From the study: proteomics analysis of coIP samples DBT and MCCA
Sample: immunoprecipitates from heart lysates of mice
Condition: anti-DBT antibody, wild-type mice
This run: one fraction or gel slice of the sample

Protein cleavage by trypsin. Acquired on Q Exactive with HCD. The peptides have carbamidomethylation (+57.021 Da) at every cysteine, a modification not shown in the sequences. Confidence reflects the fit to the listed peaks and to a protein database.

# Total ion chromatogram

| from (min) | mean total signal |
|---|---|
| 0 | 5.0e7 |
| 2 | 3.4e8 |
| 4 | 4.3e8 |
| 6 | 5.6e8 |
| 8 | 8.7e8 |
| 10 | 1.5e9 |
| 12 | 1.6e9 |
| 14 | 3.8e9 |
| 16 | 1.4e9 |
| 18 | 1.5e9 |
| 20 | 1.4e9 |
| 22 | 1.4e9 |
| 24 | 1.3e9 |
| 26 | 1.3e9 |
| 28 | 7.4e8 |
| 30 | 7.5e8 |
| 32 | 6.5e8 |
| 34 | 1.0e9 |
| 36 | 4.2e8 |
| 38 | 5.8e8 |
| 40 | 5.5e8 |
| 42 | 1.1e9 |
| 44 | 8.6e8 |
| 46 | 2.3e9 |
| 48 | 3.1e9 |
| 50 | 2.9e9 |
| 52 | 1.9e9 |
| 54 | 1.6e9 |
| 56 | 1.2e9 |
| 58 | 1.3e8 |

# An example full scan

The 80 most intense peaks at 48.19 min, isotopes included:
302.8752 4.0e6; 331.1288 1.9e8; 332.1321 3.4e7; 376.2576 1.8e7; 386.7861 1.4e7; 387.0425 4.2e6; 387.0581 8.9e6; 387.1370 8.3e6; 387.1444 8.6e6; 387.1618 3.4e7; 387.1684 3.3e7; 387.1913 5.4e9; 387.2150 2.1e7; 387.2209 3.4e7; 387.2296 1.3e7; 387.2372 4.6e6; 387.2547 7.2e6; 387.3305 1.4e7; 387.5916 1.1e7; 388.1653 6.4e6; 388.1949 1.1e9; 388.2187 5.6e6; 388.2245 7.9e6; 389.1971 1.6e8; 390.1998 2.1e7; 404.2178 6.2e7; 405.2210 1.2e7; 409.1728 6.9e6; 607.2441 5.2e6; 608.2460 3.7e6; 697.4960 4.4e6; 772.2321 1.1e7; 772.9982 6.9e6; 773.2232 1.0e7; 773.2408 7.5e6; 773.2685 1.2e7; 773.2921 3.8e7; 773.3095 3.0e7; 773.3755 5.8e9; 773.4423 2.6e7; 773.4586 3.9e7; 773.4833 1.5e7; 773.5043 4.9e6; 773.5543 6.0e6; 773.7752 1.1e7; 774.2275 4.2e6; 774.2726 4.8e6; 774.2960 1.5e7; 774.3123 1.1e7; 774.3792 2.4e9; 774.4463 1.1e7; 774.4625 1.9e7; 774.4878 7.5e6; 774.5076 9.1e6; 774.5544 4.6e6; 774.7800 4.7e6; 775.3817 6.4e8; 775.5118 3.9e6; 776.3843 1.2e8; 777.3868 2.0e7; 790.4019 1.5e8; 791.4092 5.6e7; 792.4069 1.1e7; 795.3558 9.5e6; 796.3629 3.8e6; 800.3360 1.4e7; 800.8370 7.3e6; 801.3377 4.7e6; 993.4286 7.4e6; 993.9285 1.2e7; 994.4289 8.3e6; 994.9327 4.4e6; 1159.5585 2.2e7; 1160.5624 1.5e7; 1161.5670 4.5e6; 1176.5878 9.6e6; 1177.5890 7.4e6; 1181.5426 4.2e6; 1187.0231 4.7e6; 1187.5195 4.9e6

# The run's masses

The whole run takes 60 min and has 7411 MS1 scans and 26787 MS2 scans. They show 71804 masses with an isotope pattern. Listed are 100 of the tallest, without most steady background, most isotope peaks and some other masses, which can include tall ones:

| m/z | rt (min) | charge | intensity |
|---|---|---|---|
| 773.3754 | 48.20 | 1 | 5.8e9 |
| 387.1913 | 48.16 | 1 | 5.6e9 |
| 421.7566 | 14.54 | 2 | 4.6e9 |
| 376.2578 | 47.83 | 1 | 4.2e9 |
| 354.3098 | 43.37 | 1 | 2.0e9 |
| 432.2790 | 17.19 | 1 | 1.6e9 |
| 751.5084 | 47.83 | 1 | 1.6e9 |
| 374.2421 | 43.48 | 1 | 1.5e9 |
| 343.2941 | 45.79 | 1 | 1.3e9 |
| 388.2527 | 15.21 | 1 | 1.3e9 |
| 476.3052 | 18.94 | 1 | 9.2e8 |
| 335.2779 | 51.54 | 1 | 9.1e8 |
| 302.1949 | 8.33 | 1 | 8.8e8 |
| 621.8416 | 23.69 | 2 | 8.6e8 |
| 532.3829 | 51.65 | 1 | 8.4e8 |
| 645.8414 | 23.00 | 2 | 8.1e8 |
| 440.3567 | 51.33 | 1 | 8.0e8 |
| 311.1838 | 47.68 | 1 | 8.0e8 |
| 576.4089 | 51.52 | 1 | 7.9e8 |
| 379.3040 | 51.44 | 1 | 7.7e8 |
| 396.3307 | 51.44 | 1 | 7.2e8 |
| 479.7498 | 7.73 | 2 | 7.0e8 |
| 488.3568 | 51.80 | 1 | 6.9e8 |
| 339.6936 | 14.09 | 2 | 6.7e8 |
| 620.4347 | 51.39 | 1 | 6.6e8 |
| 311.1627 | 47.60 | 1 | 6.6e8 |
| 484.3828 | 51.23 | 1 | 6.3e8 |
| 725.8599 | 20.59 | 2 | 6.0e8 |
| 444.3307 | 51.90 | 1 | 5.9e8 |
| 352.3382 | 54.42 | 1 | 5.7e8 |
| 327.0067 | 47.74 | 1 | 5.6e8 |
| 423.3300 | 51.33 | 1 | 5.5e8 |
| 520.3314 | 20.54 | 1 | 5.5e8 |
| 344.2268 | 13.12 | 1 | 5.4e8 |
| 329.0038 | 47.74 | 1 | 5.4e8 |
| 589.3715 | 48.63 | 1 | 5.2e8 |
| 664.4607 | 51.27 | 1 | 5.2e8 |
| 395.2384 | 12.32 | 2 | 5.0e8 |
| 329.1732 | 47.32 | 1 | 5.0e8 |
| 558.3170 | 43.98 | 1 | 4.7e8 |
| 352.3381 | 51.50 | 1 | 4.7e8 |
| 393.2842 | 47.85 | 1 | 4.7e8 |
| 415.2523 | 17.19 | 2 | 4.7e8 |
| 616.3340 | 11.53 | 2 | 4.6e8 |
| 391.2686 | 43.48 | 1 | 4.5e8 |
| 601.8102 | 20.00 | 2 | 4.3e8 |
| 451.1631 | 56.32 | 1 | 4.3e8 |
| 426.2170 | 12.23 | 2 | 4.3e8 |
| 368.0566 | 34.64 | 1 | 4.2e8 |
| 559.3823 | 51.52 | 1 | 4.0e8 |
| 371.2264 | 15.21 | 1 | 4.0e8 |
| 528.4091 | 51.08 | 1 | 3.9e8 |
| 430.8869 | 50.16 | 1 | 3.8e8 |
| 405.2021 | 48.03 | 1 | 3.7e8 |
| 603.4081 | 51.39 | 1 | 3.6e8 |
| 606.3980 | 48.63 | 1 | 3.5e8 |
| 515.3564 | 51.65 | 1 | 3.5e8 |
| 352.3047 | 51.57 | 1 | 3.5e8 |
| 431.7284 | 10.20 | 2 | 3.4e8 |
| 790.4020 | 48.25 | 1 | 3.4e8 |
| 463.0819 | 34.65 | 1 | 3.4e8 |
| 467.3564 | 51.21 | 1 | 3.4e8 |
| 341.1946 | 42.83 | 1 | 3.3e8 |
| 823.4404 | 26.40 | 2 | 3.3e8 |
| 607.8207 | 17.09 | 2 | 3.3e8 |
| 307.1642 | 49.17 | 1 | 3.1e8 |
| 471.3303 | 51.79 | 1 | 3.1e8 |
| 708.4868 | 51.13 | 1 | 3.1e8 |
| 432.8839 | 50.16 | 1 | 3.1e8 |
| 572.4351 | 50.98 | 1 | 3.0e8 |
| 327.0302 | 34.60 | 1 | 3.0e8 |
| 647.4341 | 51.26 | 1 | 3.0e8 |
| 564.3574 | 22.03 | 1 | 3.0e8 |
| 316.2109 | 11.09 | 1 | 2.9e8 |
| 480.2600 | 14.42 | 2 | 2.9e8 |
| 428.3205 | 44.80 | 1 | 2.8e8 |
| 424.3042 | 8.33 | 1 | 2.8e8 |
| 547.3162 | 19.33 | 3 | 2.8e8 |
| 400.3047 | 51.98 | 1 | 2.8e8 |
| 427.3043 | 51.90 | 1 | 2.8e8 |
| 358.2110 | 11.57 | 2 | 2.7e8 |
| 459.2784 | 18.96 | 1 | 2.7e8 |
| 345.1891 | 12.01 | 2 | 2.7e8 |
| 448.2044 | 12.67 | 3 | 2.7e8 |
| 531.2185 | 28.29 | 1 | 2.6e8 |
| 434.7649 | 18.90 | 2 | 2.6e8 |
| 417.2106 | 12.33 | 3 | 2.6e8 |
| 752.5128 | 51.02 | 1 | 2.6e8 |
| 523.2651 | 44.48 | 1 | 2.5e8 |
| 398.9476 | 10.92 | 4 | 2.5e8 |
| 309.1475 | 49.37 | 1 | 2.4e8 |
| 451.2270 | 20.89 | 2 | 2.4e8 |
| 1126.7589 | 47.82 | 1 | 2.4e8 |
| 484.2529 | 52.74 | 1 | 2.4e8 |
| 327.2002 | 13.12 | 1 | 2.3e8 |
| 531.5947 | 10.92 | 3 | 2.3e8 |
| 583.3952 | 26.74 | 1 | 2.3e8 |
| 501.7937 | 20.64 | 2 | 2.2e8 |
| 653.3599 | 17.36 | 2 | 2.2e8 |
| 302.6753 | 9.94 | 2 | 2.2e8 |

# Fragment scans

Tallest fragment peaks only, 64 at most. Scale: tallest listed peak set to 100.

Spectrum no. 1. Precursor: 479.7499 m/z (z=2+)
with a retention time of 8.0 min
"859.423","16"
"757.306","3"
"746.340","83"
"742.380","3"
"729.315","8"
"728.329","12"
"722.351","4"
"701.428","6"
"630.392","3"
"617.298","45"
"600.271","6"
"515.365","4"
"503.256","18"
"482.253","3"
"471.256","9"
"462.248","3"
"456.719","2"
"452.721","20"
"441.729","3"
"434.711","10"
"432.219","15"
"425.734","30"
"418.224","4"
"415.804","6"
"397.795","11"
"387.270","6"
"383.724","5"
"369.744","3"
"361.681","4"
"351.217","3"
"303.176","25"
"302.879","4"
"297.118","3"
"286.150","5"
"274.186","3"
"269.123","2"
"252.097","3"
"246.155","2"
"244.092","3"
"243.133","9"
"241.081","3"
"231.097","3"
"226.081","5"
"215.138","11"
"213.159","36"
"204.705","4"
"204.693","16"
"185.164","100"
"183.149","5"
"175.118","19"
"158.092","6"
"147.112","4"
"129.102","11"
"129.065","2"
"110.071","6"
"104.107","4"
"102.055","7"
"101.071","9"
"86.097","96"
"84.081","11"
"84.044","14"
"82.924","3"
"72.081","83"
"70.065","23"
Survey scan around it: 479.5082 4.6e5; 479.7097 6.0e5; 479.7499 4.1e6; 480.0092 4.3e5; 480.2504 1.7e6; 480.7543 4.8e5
Fragment matches: 72.081 [imm V]; 84.044 [imm E-H2O]; 86.097 [imm L/I]; 101.071 [int. GA-CO]; 102.055 [imm E]; 129.065 [int. GA]; 158.092 [y1-NH3]; 175.118 [y1]; 185.164 [a2]; 213.159 [b2]; 215.138 [int. LE-CO]; 226.081 [int. EN-H2O]; 243.133 [int. LE]; 244.092 [int. EN]; 246.155 [y2]; 286.150 [y3-NH3]; 303.176 [y3]; 432.219 [y4]; 503.256 [y5]; 600.271 [y6-NH3]; 617.298 [y6]; 728.329 [y7-H2O]; 729.315 [y7-NH3]; 746.340 [y7]; 859.423 [y8]
Top hit: VLENAEGAR
Probability correct: 0.99
Source protein: Stress-70 protein, mitochondrial (Hspa9, P38647)

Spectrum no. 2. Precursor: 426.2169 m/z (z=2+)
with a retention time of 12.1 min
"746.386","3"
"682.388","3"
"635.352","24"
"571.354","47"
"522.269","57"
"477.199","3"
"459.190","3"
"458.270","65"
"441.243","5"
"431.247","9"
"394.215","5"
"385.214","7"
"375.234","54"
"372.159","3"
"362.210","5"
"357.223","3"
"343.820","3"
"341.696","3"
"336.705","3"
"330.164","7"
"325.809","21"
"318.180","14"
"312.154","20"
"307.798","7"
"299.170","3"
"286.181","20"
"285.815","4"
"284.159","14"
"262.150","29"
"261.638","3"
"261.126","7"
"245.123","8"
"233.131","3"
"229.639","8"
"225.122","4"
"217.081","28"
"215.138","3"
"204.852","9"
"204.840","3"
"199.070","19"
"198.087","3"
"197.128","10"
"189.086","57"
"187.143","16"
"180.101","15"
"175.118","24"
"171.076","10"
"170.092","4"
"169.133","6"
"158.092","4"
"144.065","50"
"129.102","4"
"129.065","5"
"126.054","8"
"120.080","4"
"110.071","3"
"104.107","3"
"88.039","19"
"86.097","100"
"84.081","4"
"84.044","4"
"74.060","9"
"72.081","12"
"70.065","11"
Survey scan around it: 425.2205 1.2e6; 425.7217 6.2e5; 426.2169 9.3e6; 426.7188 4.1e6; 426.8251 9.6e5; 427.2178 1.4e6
Fragment matches: 74.060 [imm T]; 86.097 [imm L/I]; 88.039 [a1]; 158.092 [y1-NH3]; 175.118 [y1]; 187.143 [int. TL-CO]; 189.086 [a2]; 197.128 [int. TL-H2O]; 199.070 [b2-H2O]; 215.138 [int. TL]; 217.081 [b2]; 229.639 [y4-CH4SO++]; 233.131 [int. LM[+15.9949]-CO]; 245.123 [y2-NH3]; 261.126 [int. LM[+15.9949]]; 261.638 [y4++]; 262.150 [y2]; 286.181 [y5-CH4SO++]; 312.154 [b3-H2O]; 318.180 [y5++]; 330.164 [b3]; 357.223 [y3-H2O]; 375.234 [y3]; 394.215 [precursor-CH4SO++]; 458.270 [y4-CH4SO]; 459.190 [b4-H2O]; 477.199 [b4]; 522.269 [y4]; 571.354 [y5-CH4SO]; 635.352 [y5]
Top hit: DTLM[+15.9949]ISR
Probability correct: 0.99

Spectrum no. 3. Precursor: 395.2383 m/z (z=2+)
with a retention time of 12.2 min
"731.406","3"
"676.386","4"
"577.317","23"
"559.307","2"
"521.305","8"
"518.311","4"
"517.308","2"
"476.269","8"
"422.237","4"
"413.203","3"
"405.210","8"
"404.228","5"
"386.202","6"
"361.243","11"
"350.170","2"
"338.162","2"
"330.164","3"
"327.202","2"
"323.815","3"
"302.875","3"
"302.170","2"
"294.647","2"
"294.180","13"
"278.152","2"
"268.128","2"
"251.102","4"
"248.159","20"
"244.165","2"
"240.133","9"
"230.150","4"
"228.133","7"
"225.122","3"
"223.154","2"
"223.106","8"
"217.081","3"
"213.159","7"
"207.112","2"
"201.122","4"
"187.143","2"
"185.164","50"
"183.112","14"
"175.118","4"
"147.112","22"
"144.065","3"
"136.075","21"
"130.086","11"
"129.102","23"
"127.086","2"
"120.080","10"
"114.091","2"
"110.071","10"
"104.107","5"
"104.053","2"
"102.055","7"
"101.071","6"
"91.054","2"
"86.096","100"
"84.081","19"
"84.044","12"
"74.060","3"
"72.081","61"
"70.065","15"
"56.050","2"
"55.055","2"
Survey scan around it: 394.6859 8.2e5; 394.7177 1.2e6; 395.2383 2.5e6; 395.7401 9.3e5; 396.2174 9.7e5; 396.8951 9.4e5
Fragment matches: 72.081 [imm V]; 74.060 [imm T]; 84.081 [imm K-NH3]; 86.096 [imm L/I]; 129.102 [y1-H2O]; 130.086 [y1-NH3]; 147.112 [y1]; 183.112 [int. VT-H2O]; 185.164 [a2]; 201.122 [int. VT]; 213.159 [b2]; 217.081 [int. TD]; 230.150 [y2-H2O]; 248.159 [y2]; 330.164 [int. TDL]; 361.243 [y3]; 476.269 [y4]; 559.307 [y5-H2O]; 577.317 [y5]; 676.386 [y6]
Top hit: LVTDLTK
Probability correct: 0.99
Source protein: Albumin (ALB, P02769, Bos taurus), a common contaminant

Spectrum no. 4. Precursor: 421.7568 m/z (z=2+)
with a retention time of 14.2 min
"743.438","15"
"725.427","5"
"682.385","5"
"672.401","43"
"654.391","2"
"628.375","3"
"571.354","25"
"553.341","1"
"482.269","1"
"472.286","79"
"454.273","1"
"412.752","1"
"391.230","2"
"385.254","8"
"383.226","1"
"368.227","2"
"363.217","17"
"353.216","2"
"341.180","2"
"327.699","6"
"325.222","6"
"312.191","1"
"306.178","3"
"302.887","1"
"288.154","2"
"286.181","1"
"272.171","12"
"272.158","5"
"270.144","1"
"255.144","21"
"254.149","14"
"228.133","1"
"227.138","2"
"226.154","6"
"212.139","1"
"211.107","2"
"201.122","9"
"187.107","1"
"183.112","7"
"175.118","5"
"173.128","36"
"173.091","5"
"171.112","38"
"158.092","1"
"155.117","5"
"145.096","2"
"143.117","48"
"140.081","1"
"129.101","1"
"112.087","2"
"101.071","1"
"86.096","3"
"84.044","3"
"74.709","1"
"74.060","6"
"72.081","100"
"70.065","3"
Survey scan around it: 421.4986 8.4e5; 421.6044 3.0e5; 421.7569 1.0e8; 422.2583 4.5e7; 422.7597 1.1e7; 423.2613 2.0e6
Fragment matches: 70.065 [imm P]; 72.081 [imm V]; 74.060 [imm T]; 86.096 [imm L/I]; 112.087 [imm R-NH3]; 143.117 [a2]; 145.096 [int. AT-CO]; 158.092 [y1-NH3]; 171.112 [b2]; 173.091 [int. AT]; 173.128 [int. TV-CO]; 175.118 [y1]; 183.112 [int. TV-H2O]; 187.107 [int. VS]; 201.122 [int. TV]; 228.133 [y4-NH3++]; 254.149 [b3-H2O]; 255.144 [y2-NH3]; 270.144 [int. TVS-H2O]; 272.158 [b3]; 272.171 [y2]; 286.181 [y5++]; 288.154 [int. TVS]; 327.699 [y6-H2O++]; 353.216 [b4-H2O]; 363.217 [y7-H2O++]; 368.227 [y3-NH3]; 385.254 [y3]; 412.752 [precursor-H2O++]; 454.273 [y4-H2O]; 472.286 [y4]; 654.391 [y6-H2O]; 672.401 [y6]; 725.427 [y7-H2O]; 743.438 [y7]
Top hit: VATVSLPR
Probability correct: 0.99
Source protein: Trypsin (P00761, Sus scrofa), a common contaminant

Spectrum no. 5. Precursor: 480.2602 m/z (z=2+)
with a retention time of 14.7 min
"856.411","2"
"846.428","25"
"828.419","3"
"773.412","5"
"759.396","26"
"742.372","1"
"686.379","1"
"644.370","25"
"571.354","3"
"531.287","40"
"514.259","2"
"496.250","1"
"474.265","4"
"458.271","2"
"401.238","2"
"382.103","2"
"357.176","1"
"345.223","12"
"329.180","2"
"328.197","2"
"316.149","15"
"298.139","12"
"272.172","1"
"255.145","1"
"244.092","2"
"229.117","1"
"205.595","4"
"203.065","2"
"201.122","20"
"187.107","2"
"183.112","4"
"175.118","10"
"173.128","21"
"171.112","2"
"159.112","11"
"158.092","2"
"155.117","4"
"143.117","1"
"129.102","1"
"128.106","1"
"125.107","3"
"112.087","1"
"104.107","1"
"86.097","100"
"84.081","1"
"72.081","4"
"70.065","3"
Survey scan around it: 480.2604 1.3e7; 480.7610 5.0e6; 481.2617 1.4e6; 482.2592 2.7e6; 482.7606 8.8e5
Fragment matches: 86.097 [imm L/I]; 112.087 [imm R-NH3]; 143.117 [int. IG-CO]; 158.092 [y1-NH3]; 171.112 [int. IG]; 173.128 [a2]; 175.118 [y1]; 183.112 [b2-H2O]; 201.122 [b2]; 203.065 [int. SD]; 229.117 [int. DI]; 244.092 [int. GEG]; 298.139 [b3-H2O]; 316.149 [b3]; 328.197 [y3-NH3]; 345.223 [y3]; 357.176 [int. IGEG]; 474.265 [y4]; 514.259 [y5-NH3]; 531.287 [y5]; 644.370 [y6]; 742.372 [y7-NH3]; 759.396 [y7]; 828.419 [y8-H2O]; 846.428 [y8]
Top hit: LSDIGEGIR
Probability correct: 0.99
Source protein: Lipoamide acyltransferase component of branched-chain alpha-keto acid dehydrogenase complex, mitochondrial (Dbt, P53395)

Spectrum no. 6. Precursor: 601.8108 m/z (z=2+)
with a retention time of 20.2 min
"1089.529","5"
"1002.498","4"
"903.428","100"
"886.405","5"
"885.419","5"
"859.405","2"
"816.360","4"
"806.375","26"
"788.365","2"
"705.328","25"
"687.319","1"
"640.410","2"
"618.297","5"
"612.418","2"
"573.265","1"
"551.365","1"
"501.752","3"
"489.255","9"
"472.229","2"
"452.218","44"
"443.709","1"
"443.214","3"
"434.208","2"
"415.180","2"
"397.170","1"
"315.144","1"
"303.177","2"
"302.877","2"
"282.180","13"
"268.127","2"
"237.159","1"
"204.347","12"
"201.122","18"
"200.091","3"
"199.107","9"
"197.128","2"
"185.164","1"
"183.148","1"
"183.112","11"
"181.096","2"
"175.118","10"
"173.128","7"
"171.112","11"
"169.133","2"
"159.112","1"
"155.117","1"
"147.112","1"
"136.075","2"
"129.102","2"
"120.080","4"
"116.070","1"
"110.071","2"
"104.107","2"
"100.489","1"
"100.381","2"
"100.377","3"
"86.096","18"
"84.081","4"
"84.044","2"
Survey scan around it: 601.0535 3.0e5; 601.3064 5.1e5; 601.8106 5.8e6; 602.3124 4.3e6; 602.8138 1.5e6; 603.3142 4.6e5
Fragment matches: 84.044 [imm E-H2O]; 86.096 [imm L/I]; 169.133 [int. VP-CO]; 171.112 [int. PT-CO]; 173.128 [a2]; 175.118 [y1]; 181.096 [int. PT-H2O]; 183.112 [b2-H2O]; 197.128 [int. VP]; 199.107 [int. PT]; 201.122 [b2]; 282.180 [b3-H2O]; 303.177 [y2]; 315.144 [int. WQ]; 415.180 [int. PTSE]; 443.214 [y7-H2O++]; 443.709 [y7-NH3++]; 452.218 [y7++]; 472.229 [y3-NH3]; 489.255 [y3]; 501.752 [y8++]; 618.297 [y4]; 687.319 [y5-H2O]; 705.328 [y5]; 788.365 [y6-H2O]; 806.375 [y6]; 885.419 [y7-H2O]; 886.405 [y7-NH3]; 903.428 [y7]; 1002.498 [y8]; 1089.529 [y9]
Top hit: LSVPTSEWQR
Probability correct: 0.99

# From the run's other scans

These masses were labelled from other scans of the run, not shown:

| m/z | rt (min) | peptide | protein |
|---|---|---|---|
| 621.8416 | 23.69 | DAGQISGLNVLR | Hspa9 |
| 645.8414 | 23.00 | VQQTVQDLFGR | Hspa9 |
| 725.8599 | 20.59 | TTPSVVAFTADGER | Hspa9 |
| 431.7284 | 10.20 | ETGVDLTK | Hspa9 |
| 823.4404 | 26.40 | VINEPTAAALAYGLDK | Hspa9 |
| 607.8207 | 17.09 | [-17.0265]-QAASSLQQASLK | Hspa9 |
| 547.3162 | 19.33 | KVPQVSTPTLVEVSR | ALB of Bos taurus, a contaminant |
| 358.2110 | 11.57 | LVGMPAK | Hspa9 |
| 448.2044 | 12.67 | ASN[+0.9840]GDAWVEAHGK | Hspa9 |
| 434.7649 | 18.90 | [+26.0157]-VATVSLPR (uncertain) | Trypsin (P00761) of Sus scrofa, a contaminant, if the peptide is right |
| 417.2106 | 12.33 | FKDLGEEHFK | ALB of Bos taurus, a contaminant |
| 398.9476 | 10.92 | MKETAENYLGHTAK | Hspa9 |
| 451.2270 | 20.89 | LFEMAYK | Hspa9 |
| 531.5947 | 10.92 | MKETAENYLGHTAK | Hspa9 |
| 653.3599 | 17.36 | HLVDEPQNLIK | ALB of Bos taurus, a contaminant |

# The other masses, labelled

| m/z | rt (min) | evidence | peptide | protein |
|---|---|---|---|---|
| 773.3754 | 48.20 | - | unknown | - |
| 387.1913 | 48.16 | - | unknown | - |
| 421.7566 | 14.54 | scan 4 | VATVSLPR | Trypsin (P00761) of Sus scrofa, a contaminant |
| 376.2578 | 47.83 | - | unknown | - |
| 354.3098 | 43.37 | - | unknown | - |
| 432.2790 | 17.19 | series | likely an ethoxylated polymer, in a series 44.026 Da apart in neutral mass | - |
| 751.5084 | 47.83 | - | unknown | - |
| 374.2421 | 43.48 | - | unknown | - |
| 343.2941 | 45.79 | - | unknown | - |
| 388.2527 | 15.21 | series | likely an ethoxylated polymer, in a series 44.026 Da apart in neutral mass | - |
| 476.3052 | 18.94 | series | likely an ethoxylated polymer, in a series 44.026 Da apart in neutral mass | - |
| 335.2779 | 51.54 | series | likely an ethoxylated polymer, in a series 44.026 Da apart in neutral mass | - |
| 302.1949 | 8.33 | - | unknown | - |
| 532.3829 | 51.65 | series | likely an ethoxylated polymer, in a series 44.026 Da apart in neutral mass | - |
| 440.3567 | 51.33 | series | likely an ethoxylated polymer, in a series 44.026 Da apart in neutral mass | - |
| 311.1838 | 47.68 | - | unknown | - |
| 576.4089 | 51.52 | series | likely an ethoxylated polymer, in a series 44.026 Da apart in neutral mass | - |
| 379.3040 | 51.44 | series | likely an ethoxylated polymer, in a series 44.026 Da apart in neutral mass | - |
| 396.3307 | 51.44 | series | likely an ethoxylated polymer, in a series 44.026 Da apart in neutral mass | - |
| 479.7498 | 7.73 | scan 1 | VLENAEGAR | Hspa9 |
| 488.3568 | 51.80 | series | likely an ethoxylated polymer, in a series 44.026 Da apart in neutral mass | - |
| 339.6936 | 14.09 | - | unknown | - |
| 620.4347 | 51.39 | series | likely an ethoxylated polymer, in a series 44.026 Da apart in neutral mass | - |
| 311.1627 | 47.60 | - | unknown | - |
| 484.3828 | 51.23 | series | likely an ethoxylated polymer, in a series 44.026 Da apart in neutral mass | - |
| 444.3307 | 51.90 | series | likely an ethoxylated polymer, in a series 44.026 Da apart in neutral mass | - |
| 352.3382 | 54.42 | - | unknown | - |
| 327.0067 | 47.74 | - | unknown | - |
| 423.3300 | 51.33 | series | likely an ethoxylated polymer, in a series 44.026 Da apart in neutral mass | - |
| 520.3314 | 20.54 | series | likely an ethoxylated polymer, in a series 44.026 Da apart in neutral mass | - |
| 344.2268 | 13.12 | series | likely an ethoxylated polymer, in a series 44.026 Da apart in neutral mass | - |
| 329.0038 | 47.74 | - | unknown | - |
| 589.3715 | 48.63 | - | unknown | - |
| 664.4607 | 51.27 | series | likely an ethoxylated polymer, in a series 44.026 Da apart in neutral mass | - |
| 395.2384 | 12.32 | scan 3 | LVTDLTK | ALB of Bos taurus, a contaminant |
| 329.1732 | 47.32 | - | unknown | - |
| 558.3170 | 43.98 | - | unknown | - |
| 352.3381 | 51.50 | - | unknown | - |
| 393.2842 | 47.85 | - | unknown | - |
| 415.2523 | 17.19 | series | likely an ethoxylated polymer, in a series 44.026 Da apart in neutral mass | - |
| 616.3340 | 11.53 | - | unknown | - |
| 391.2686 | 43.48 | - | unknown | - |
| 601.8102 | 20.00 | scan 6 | LSVPTSEWQR | - |
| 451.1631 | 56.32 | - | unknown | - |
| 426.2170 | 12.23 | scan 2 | DTLM[+15.9949]ISR | - |
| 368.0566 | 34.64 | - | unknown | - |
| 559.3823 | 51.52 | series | likely an ethoxylated polymer, in a series 44.026 Da apart in neutral mass | - |
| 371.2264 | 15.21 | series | likely an ethoxylated polymer, in a series 44.026 Da apart in neutral mass | - |
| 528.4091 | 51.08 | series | likely an ethoxylated polymer, in a series 44.026 Da apart in neutral mass | - |
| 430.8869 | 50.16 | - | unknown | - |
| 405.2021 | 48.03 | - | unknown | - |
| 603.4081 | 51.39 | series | likely an ethoxylated polymer, in a series 44.026 Da apart in neutral mass | - |
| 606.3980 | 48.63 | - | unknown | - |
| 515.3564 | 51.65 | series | likely an ethoxylated polymer, in a series 44.026 Da apart in neutral mass | - |
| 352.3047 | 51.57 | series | likely an ethoxylated polymer, in a series 44.026 Da apart in neutral mass | - |
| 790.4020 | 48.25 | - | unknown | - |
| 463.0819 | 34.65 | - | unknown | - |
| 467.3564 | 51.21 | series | likely an ethoxylated polymer, in a series 44.026 Da apart in neutral mass | - |
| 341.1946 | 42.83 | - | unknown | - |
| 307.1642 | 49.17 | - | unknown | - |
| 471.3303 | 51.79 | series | likely an ethoxylated polymer, in a series 44.026 Da apart in neutral mass | - |
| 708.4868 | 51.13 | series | likely an ethoxylated polymer, in a series 44.026 Da apart in neutral mass | - |
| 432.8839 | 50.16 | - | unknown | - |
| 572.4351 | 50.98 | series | likely an ethoxylated polymer, in a series 44.026 Da apart in neutral mass | - |
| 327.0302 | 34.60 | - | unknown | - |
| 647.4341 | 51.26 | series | likely an ethoxylated polymer, in a series 44.026 Da apart in neutral mass | - |
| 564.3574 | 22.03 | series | likely an ethoxylated polymer, in a series 44.026 Da apart in neutral mass | - |
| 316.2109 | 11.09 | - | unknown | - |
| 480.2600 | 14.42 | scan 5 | LSDIGEGIR | Dbt |
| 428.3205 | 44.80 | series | likely an ethoxylated polymer, in a series 44.026 Da apart in neutral mass | - |
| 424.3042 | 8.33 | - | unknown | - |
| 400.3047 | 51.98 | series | likely an ethoxylated polymer, in a series 44.026 Da apart in neutral mass | - |
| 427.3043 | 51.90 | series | likely an ethoxylated polymer, in a series 44.026 Da apart in neutral mass | - |
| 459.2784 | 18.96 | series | likely an ethoxylated polymer, in a series 44.026 Da apart in neutral mass | - |
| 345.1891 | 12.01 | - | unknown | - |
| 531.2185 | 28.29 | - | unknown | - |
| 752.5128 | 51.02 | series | likely an ethoxylated polymer, in a series 44.026 Da apart in neutral mass | - |
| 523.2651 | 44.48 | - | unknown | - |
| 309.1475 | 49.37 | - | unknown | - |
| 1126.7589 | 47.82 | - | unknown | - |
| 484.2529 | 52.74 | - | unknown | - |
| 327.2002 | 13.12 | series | likely an ethoxylated polymer, in a series 44.026 Da apart in neutral mass | - |
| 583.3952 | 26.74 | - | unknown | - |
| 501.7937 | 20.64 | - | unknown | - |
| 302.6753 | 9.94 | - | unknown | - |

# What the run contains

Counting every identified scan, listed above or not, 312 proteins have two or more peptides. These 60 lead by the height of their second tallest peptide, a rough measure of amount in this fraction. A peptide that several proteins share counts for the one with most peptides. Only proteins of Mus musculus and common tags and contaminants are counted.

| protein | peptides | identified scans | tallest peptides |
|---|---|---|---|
| Stress-70 protein, mitochondrial (Hspa9, P38647) | 69 | 476 | 8.6e8 8.1e8 7.0e8 |
| Albumin (ALB, P02769, Bos taurus), a common contaminant | 60 | 227 | 5.0e8 3.6e8 3.4e8 |
| Lipoamide acyltransferase component of branched-chain alpha-keto acid dehydrogenase complex, mitochondrial (Dbt, P53395) | 28 | 160 | 2.9e8 2.3e8 1.9e8 |
| Keratin, type II cytoskeletal 1 (KRT1, P04264, Homo sapiens), a common contaminant | 44 | 125 | 1.7e8 1.5e8 1.5e8 |
| Sarcoplasmic/endoplasmic reticulum calcium ATPase 2 (Atp2a2, O55143) | 59 | 235 | 1.5e8 1.4e8 1.3e8 |
| Keratin, type I cytoskeletal 10 (KRT10, P13645, Homo sapiens), a common contaminant | 36 | 101 | 1.5e8 1.4e8 1.3e8 |
| Glycogen phosphorylase, muscle form (Pygm, Q9WUB3) | 67 | 150 | 1.8e8 1.3e8 9.5e7 |
| Immunoglobulin heavy constant mu (Ighm, P01872) | 22 | 58 | 1.9e8 1.0e8 6.8e7 |
| ADP/ATP translocase 1 (Slc25a4, P48962) | 26 | 51 | 1.8e8 1.0e8 9.7e7 |
| Trifunctional enzyme subunit alpha, mitochondrial (Hadha, Q8BMS1) | 33 | 98 | 1.0e8 9.8e7 8.7e7 |
| ATP synthase F(1) complex subunit alpha, mitochondrial (Atp5f1a, Q03265) | 32 | 87 | 1.2e8 8.9e7 8.9e7 |
| Trypsin (P00761, Sus scrofa), a common contaminant | 4 | 53 | 4.6e9 6.7e7 2.1e6 |
| Isocitrate dehydrogenase [NADP], mitochondrial (Idh2, P54071) | 25 | 54 | 7.7e7 6.5e7 5.8e7 |
| Heat shock cognate 71 kDa protein (Hspa8, P63017) | 39 | 87 | 6.8e7 6.4e7 5.5e7 |
| Glycogen phosphorylase, brain form (Pygb, Q8CI94) | 40 | 74 | 7.7e7 6.4e7 5.4e7 |
| Keratin, type II cytoskeletal 2 epidermal (KRT2, P35908, Homo sapiens), a common contaminant | 34 | 70 | 7.4e7 5.9e7 5.5e7 |
| Carnitine O-palmitoyltransferase 1, muscle isoform (Cpt1b, Q924X2) | 30 | 95 | 5.9e7 5.8e7 4.6e7 |
| Heterogeneous nuclear ribonucleoprotein U (Hnrnpu, Q8VEK3) | 30 | 53 | 5.9e7 5.7e7 3.4e7 |
| ATP-dependent 6-phosphofructokinase, muscle type (Pfkm, P47857) | 35 | 77 | 8.2e7 4.8e7 4.2e7 |
| ATP synthase F(1) complex catalytic subunit beta, mitochondrial (Atp5f1b, P56480) | 27 | 71 | 5.0e7 4.6e7 2.5e7 |
| Aconitate hydratase, mitochondrial (Aco2, Q99KI0) | 34 | 72 | 5.0e7 4.3e7 4.0e7 |
| Endoplasmic reticulum chaperone BiP (Hspa5, P20029) | 36 | 81 | 4.7e7 4.0e7 3.1e7 |
| 2-oxoisovalerate dehydrogenase subunit alpha, mitochondrial (Bckdha, P50136) | 22 | 44 | 5.8e7 3.8e7 3.3e7 |
| Heat shock protein 75 kDa, mitochondrial (Trap1, Q9CQN1) | 40 | 74 | 6.3e7 3.6e7 3.4e7 |
| 3-ketoacyl-CoA thiolase, mitochondrial (Acaa2, Q8BWT1) | 20 | 38 | 3.6e7 3.6e7 3.2e7 |
| Glyceraldehyde-3-phosphate dehydrogenase (Gapdh, P16858) | 12 | 23 | 3.6e7 3.4e7 2.4e7 |
| Glycogen [starch] synthase, muscle (Gys1, Q9Z1E4) | 24 | 43 | 4.3e7 2.8e7 2.3e7 |
| Electrogenic aspartate/glutamate antiporter SLC25A12, mitochondrial (Slc25a12, Q8BH59) | 40 | 64 | 3.9e7 2.7e7 2.4e7 |
| Heterogeneous nuclear ribonucleoprotein U-like protein 1 (Hnrnpul1, Q8VDM6) | 31 | 50 | 3.5e7 2.7e7 2.7e7 |
| Very long-chain specific acyl-CoA dehydrogenase, mitochondrial (Acadvl, P50544) | 33 | 58 | 3.0e7 2.6e7 1.7e7 |
| Dihydrolipoyl dehydrogenase, mitochondrial (Dld, O08749) | 19 | 31 | 3.3e7 2.6e7 2.0e7 |
| Actin, alpha skeletal muscle (Acta1, P68134) (or a close relative) | 13 | 29 | 3.0e7 2.6e7 2.2e7 |
| Polyadenylate-binding protein (Pabpc4, Q6PHQ9) | 22 | 44 | 4.0e7 2.3e7 2.3e7 |
| Keratin, type I cytoskeletal 9 (KRT9, P35527, Homo sapiens), a common contaminant | 24 | 42 | 5.2e7 2.3e7 1.9e7 |
| Medium-chain specific acyl-CoA dehydrogenase, mitochondrial (Acadm, P45952) | 18 | 26 | 2.5e7 2.2e7 2.0e7 |
| Succinate dehydrogenase [ubiquinone] flavoprotein subunit, mitochondrial (Sdha, Q8K2B3) | 24 | 36 | 2.1e7 2.1e7 1.9e7 |
| RNA-binding protein EWS (Ewsr1, Q61545) | 14 | 39 | 3.9e7 2.0e7 1.1e7 |
| LIM domain-binding protein 3 (Ldb3, Q9JKS4) | 22 | 38 | 2.2e7 2.0e7 1.3e7 |
| Heterogeneous nuclear ribonucleoprotein Q (Syncrip, Q7TMK9) | 14 | 20 | 2.0e7 1.9e7 1.7e7 |
| Myosin-6 (Myh6, Q02566) | 56 | 79 | 1.9e7 1.8e7 1.7e7 |
| MICOS complex subunit Mic60 (Immt, Q8CAQ8) | 39 | 58 | 2.6e7 1.8e7 1.7e7 |
| Heterogeneous nuclear ribonucleoprotein Q (Hnrnpr, Q8VHM5) | 12 | 17 | 1.9e7 1.7e7 1.3e7 |
| Protein transport protein Sec23A (Sec23a, Q01405) | 25 | 42 | 2.1e7 1.6e7 1.1e7 |
| Interleukin enhancer-binding factor 3 (Ilf3, Q9Z1X4) | 24 | 34 | 2.3e7 1.6e7 1.5e7 |
| Long-chain-fatty-acid--CoA ligase 1 (Acsl1, P41216) | 30 | 38 | 1.5e7 1.5e7 1.1e7 |
| Electrogenic aspartate/glutamate antiporter SLC25A13, mitochondrial (Slc25a13, Q9QXX4) | 24 | 37 | 1.8e7 1.4e7 1.3e7 |
| 2-oxoglutarate dehydrogenase complex component E1 (Ogdh, Q60597) | 38 | 47 | 1.3e7 1.3e7 1.0e7 |
| Polyadenylate-binding protein 1 (Pabpc1, P29341) | 26 | 40 | 1.3e7 1.3e7 8.1e6 |
| Heat shock protein HSP 90-beta (Hsp90ab1, P11499) | 26 | 32 | 1.8e7 1.3e7 9.6e6 |
| 2-oxoisovalerate dehydrogenase subunit beta, mitochondrial (Bckdhb, Q6P3A8) | 12 | 21 | 1.9e7 1.2e7 1.1e7 |
| Sarcalumenin (Srl, Q7TQ48) | 15 | 19 | 1.3e7 1.2e7 8.7e6 |
| Isocitrate dehydrogenase [NAD] subunit, mitochondrial (Idh3b, Q91VA7) | 13 | 14 | 1.2e7 1.2e7 1.0e7 |
| Protein argonaute-2 (Ago2, Q8CJG0) | 36 | 55 | 1.9e7 1.1e7 8.9e6 |
| Methylcrotonoyl-CoA carboxylase subunit alpha, mitochondrial (Mccc1, Q99MR8) | 26 | 40 | 1.2e7 1.1e7 1.0e7 |
| Small ribosomal subunit protein mS39 (Ptcd3, Q14C51) | 16 | 22 | 1.1e7 1.0e7 7.5e6 |
| Acetyl-CoA acetyltransferase, mitochondrial (Acat1, Q8QZT1) | 12 | 14 | 1.0e7 9.7e6 9.1e6 |
| Hemoglobin subunit alpha (Hba, P01942) | 6 | 8 | 1.7e7 9.7e6 6.3e6 |
| ATP synthase F(1) complex subunit gamma, mitochondrial (Atp5f1c, Q91VR2) | 9 | 13 | 1.3e7 9.6e6 9.2e6 |
| Keratin, type I cytoskeletal 14 (KRT14, P02533, Homo sapiens), a common contaminant | 16 | 20 | 9.7e6 9.5e6 8.3e6 |
| Sodium/potassium-transporting ATPase subunit alpha-1 (Atp1a1, Q8VDN2) | 28 | 36 | 1.2e7 9.2e6 8.6e6 |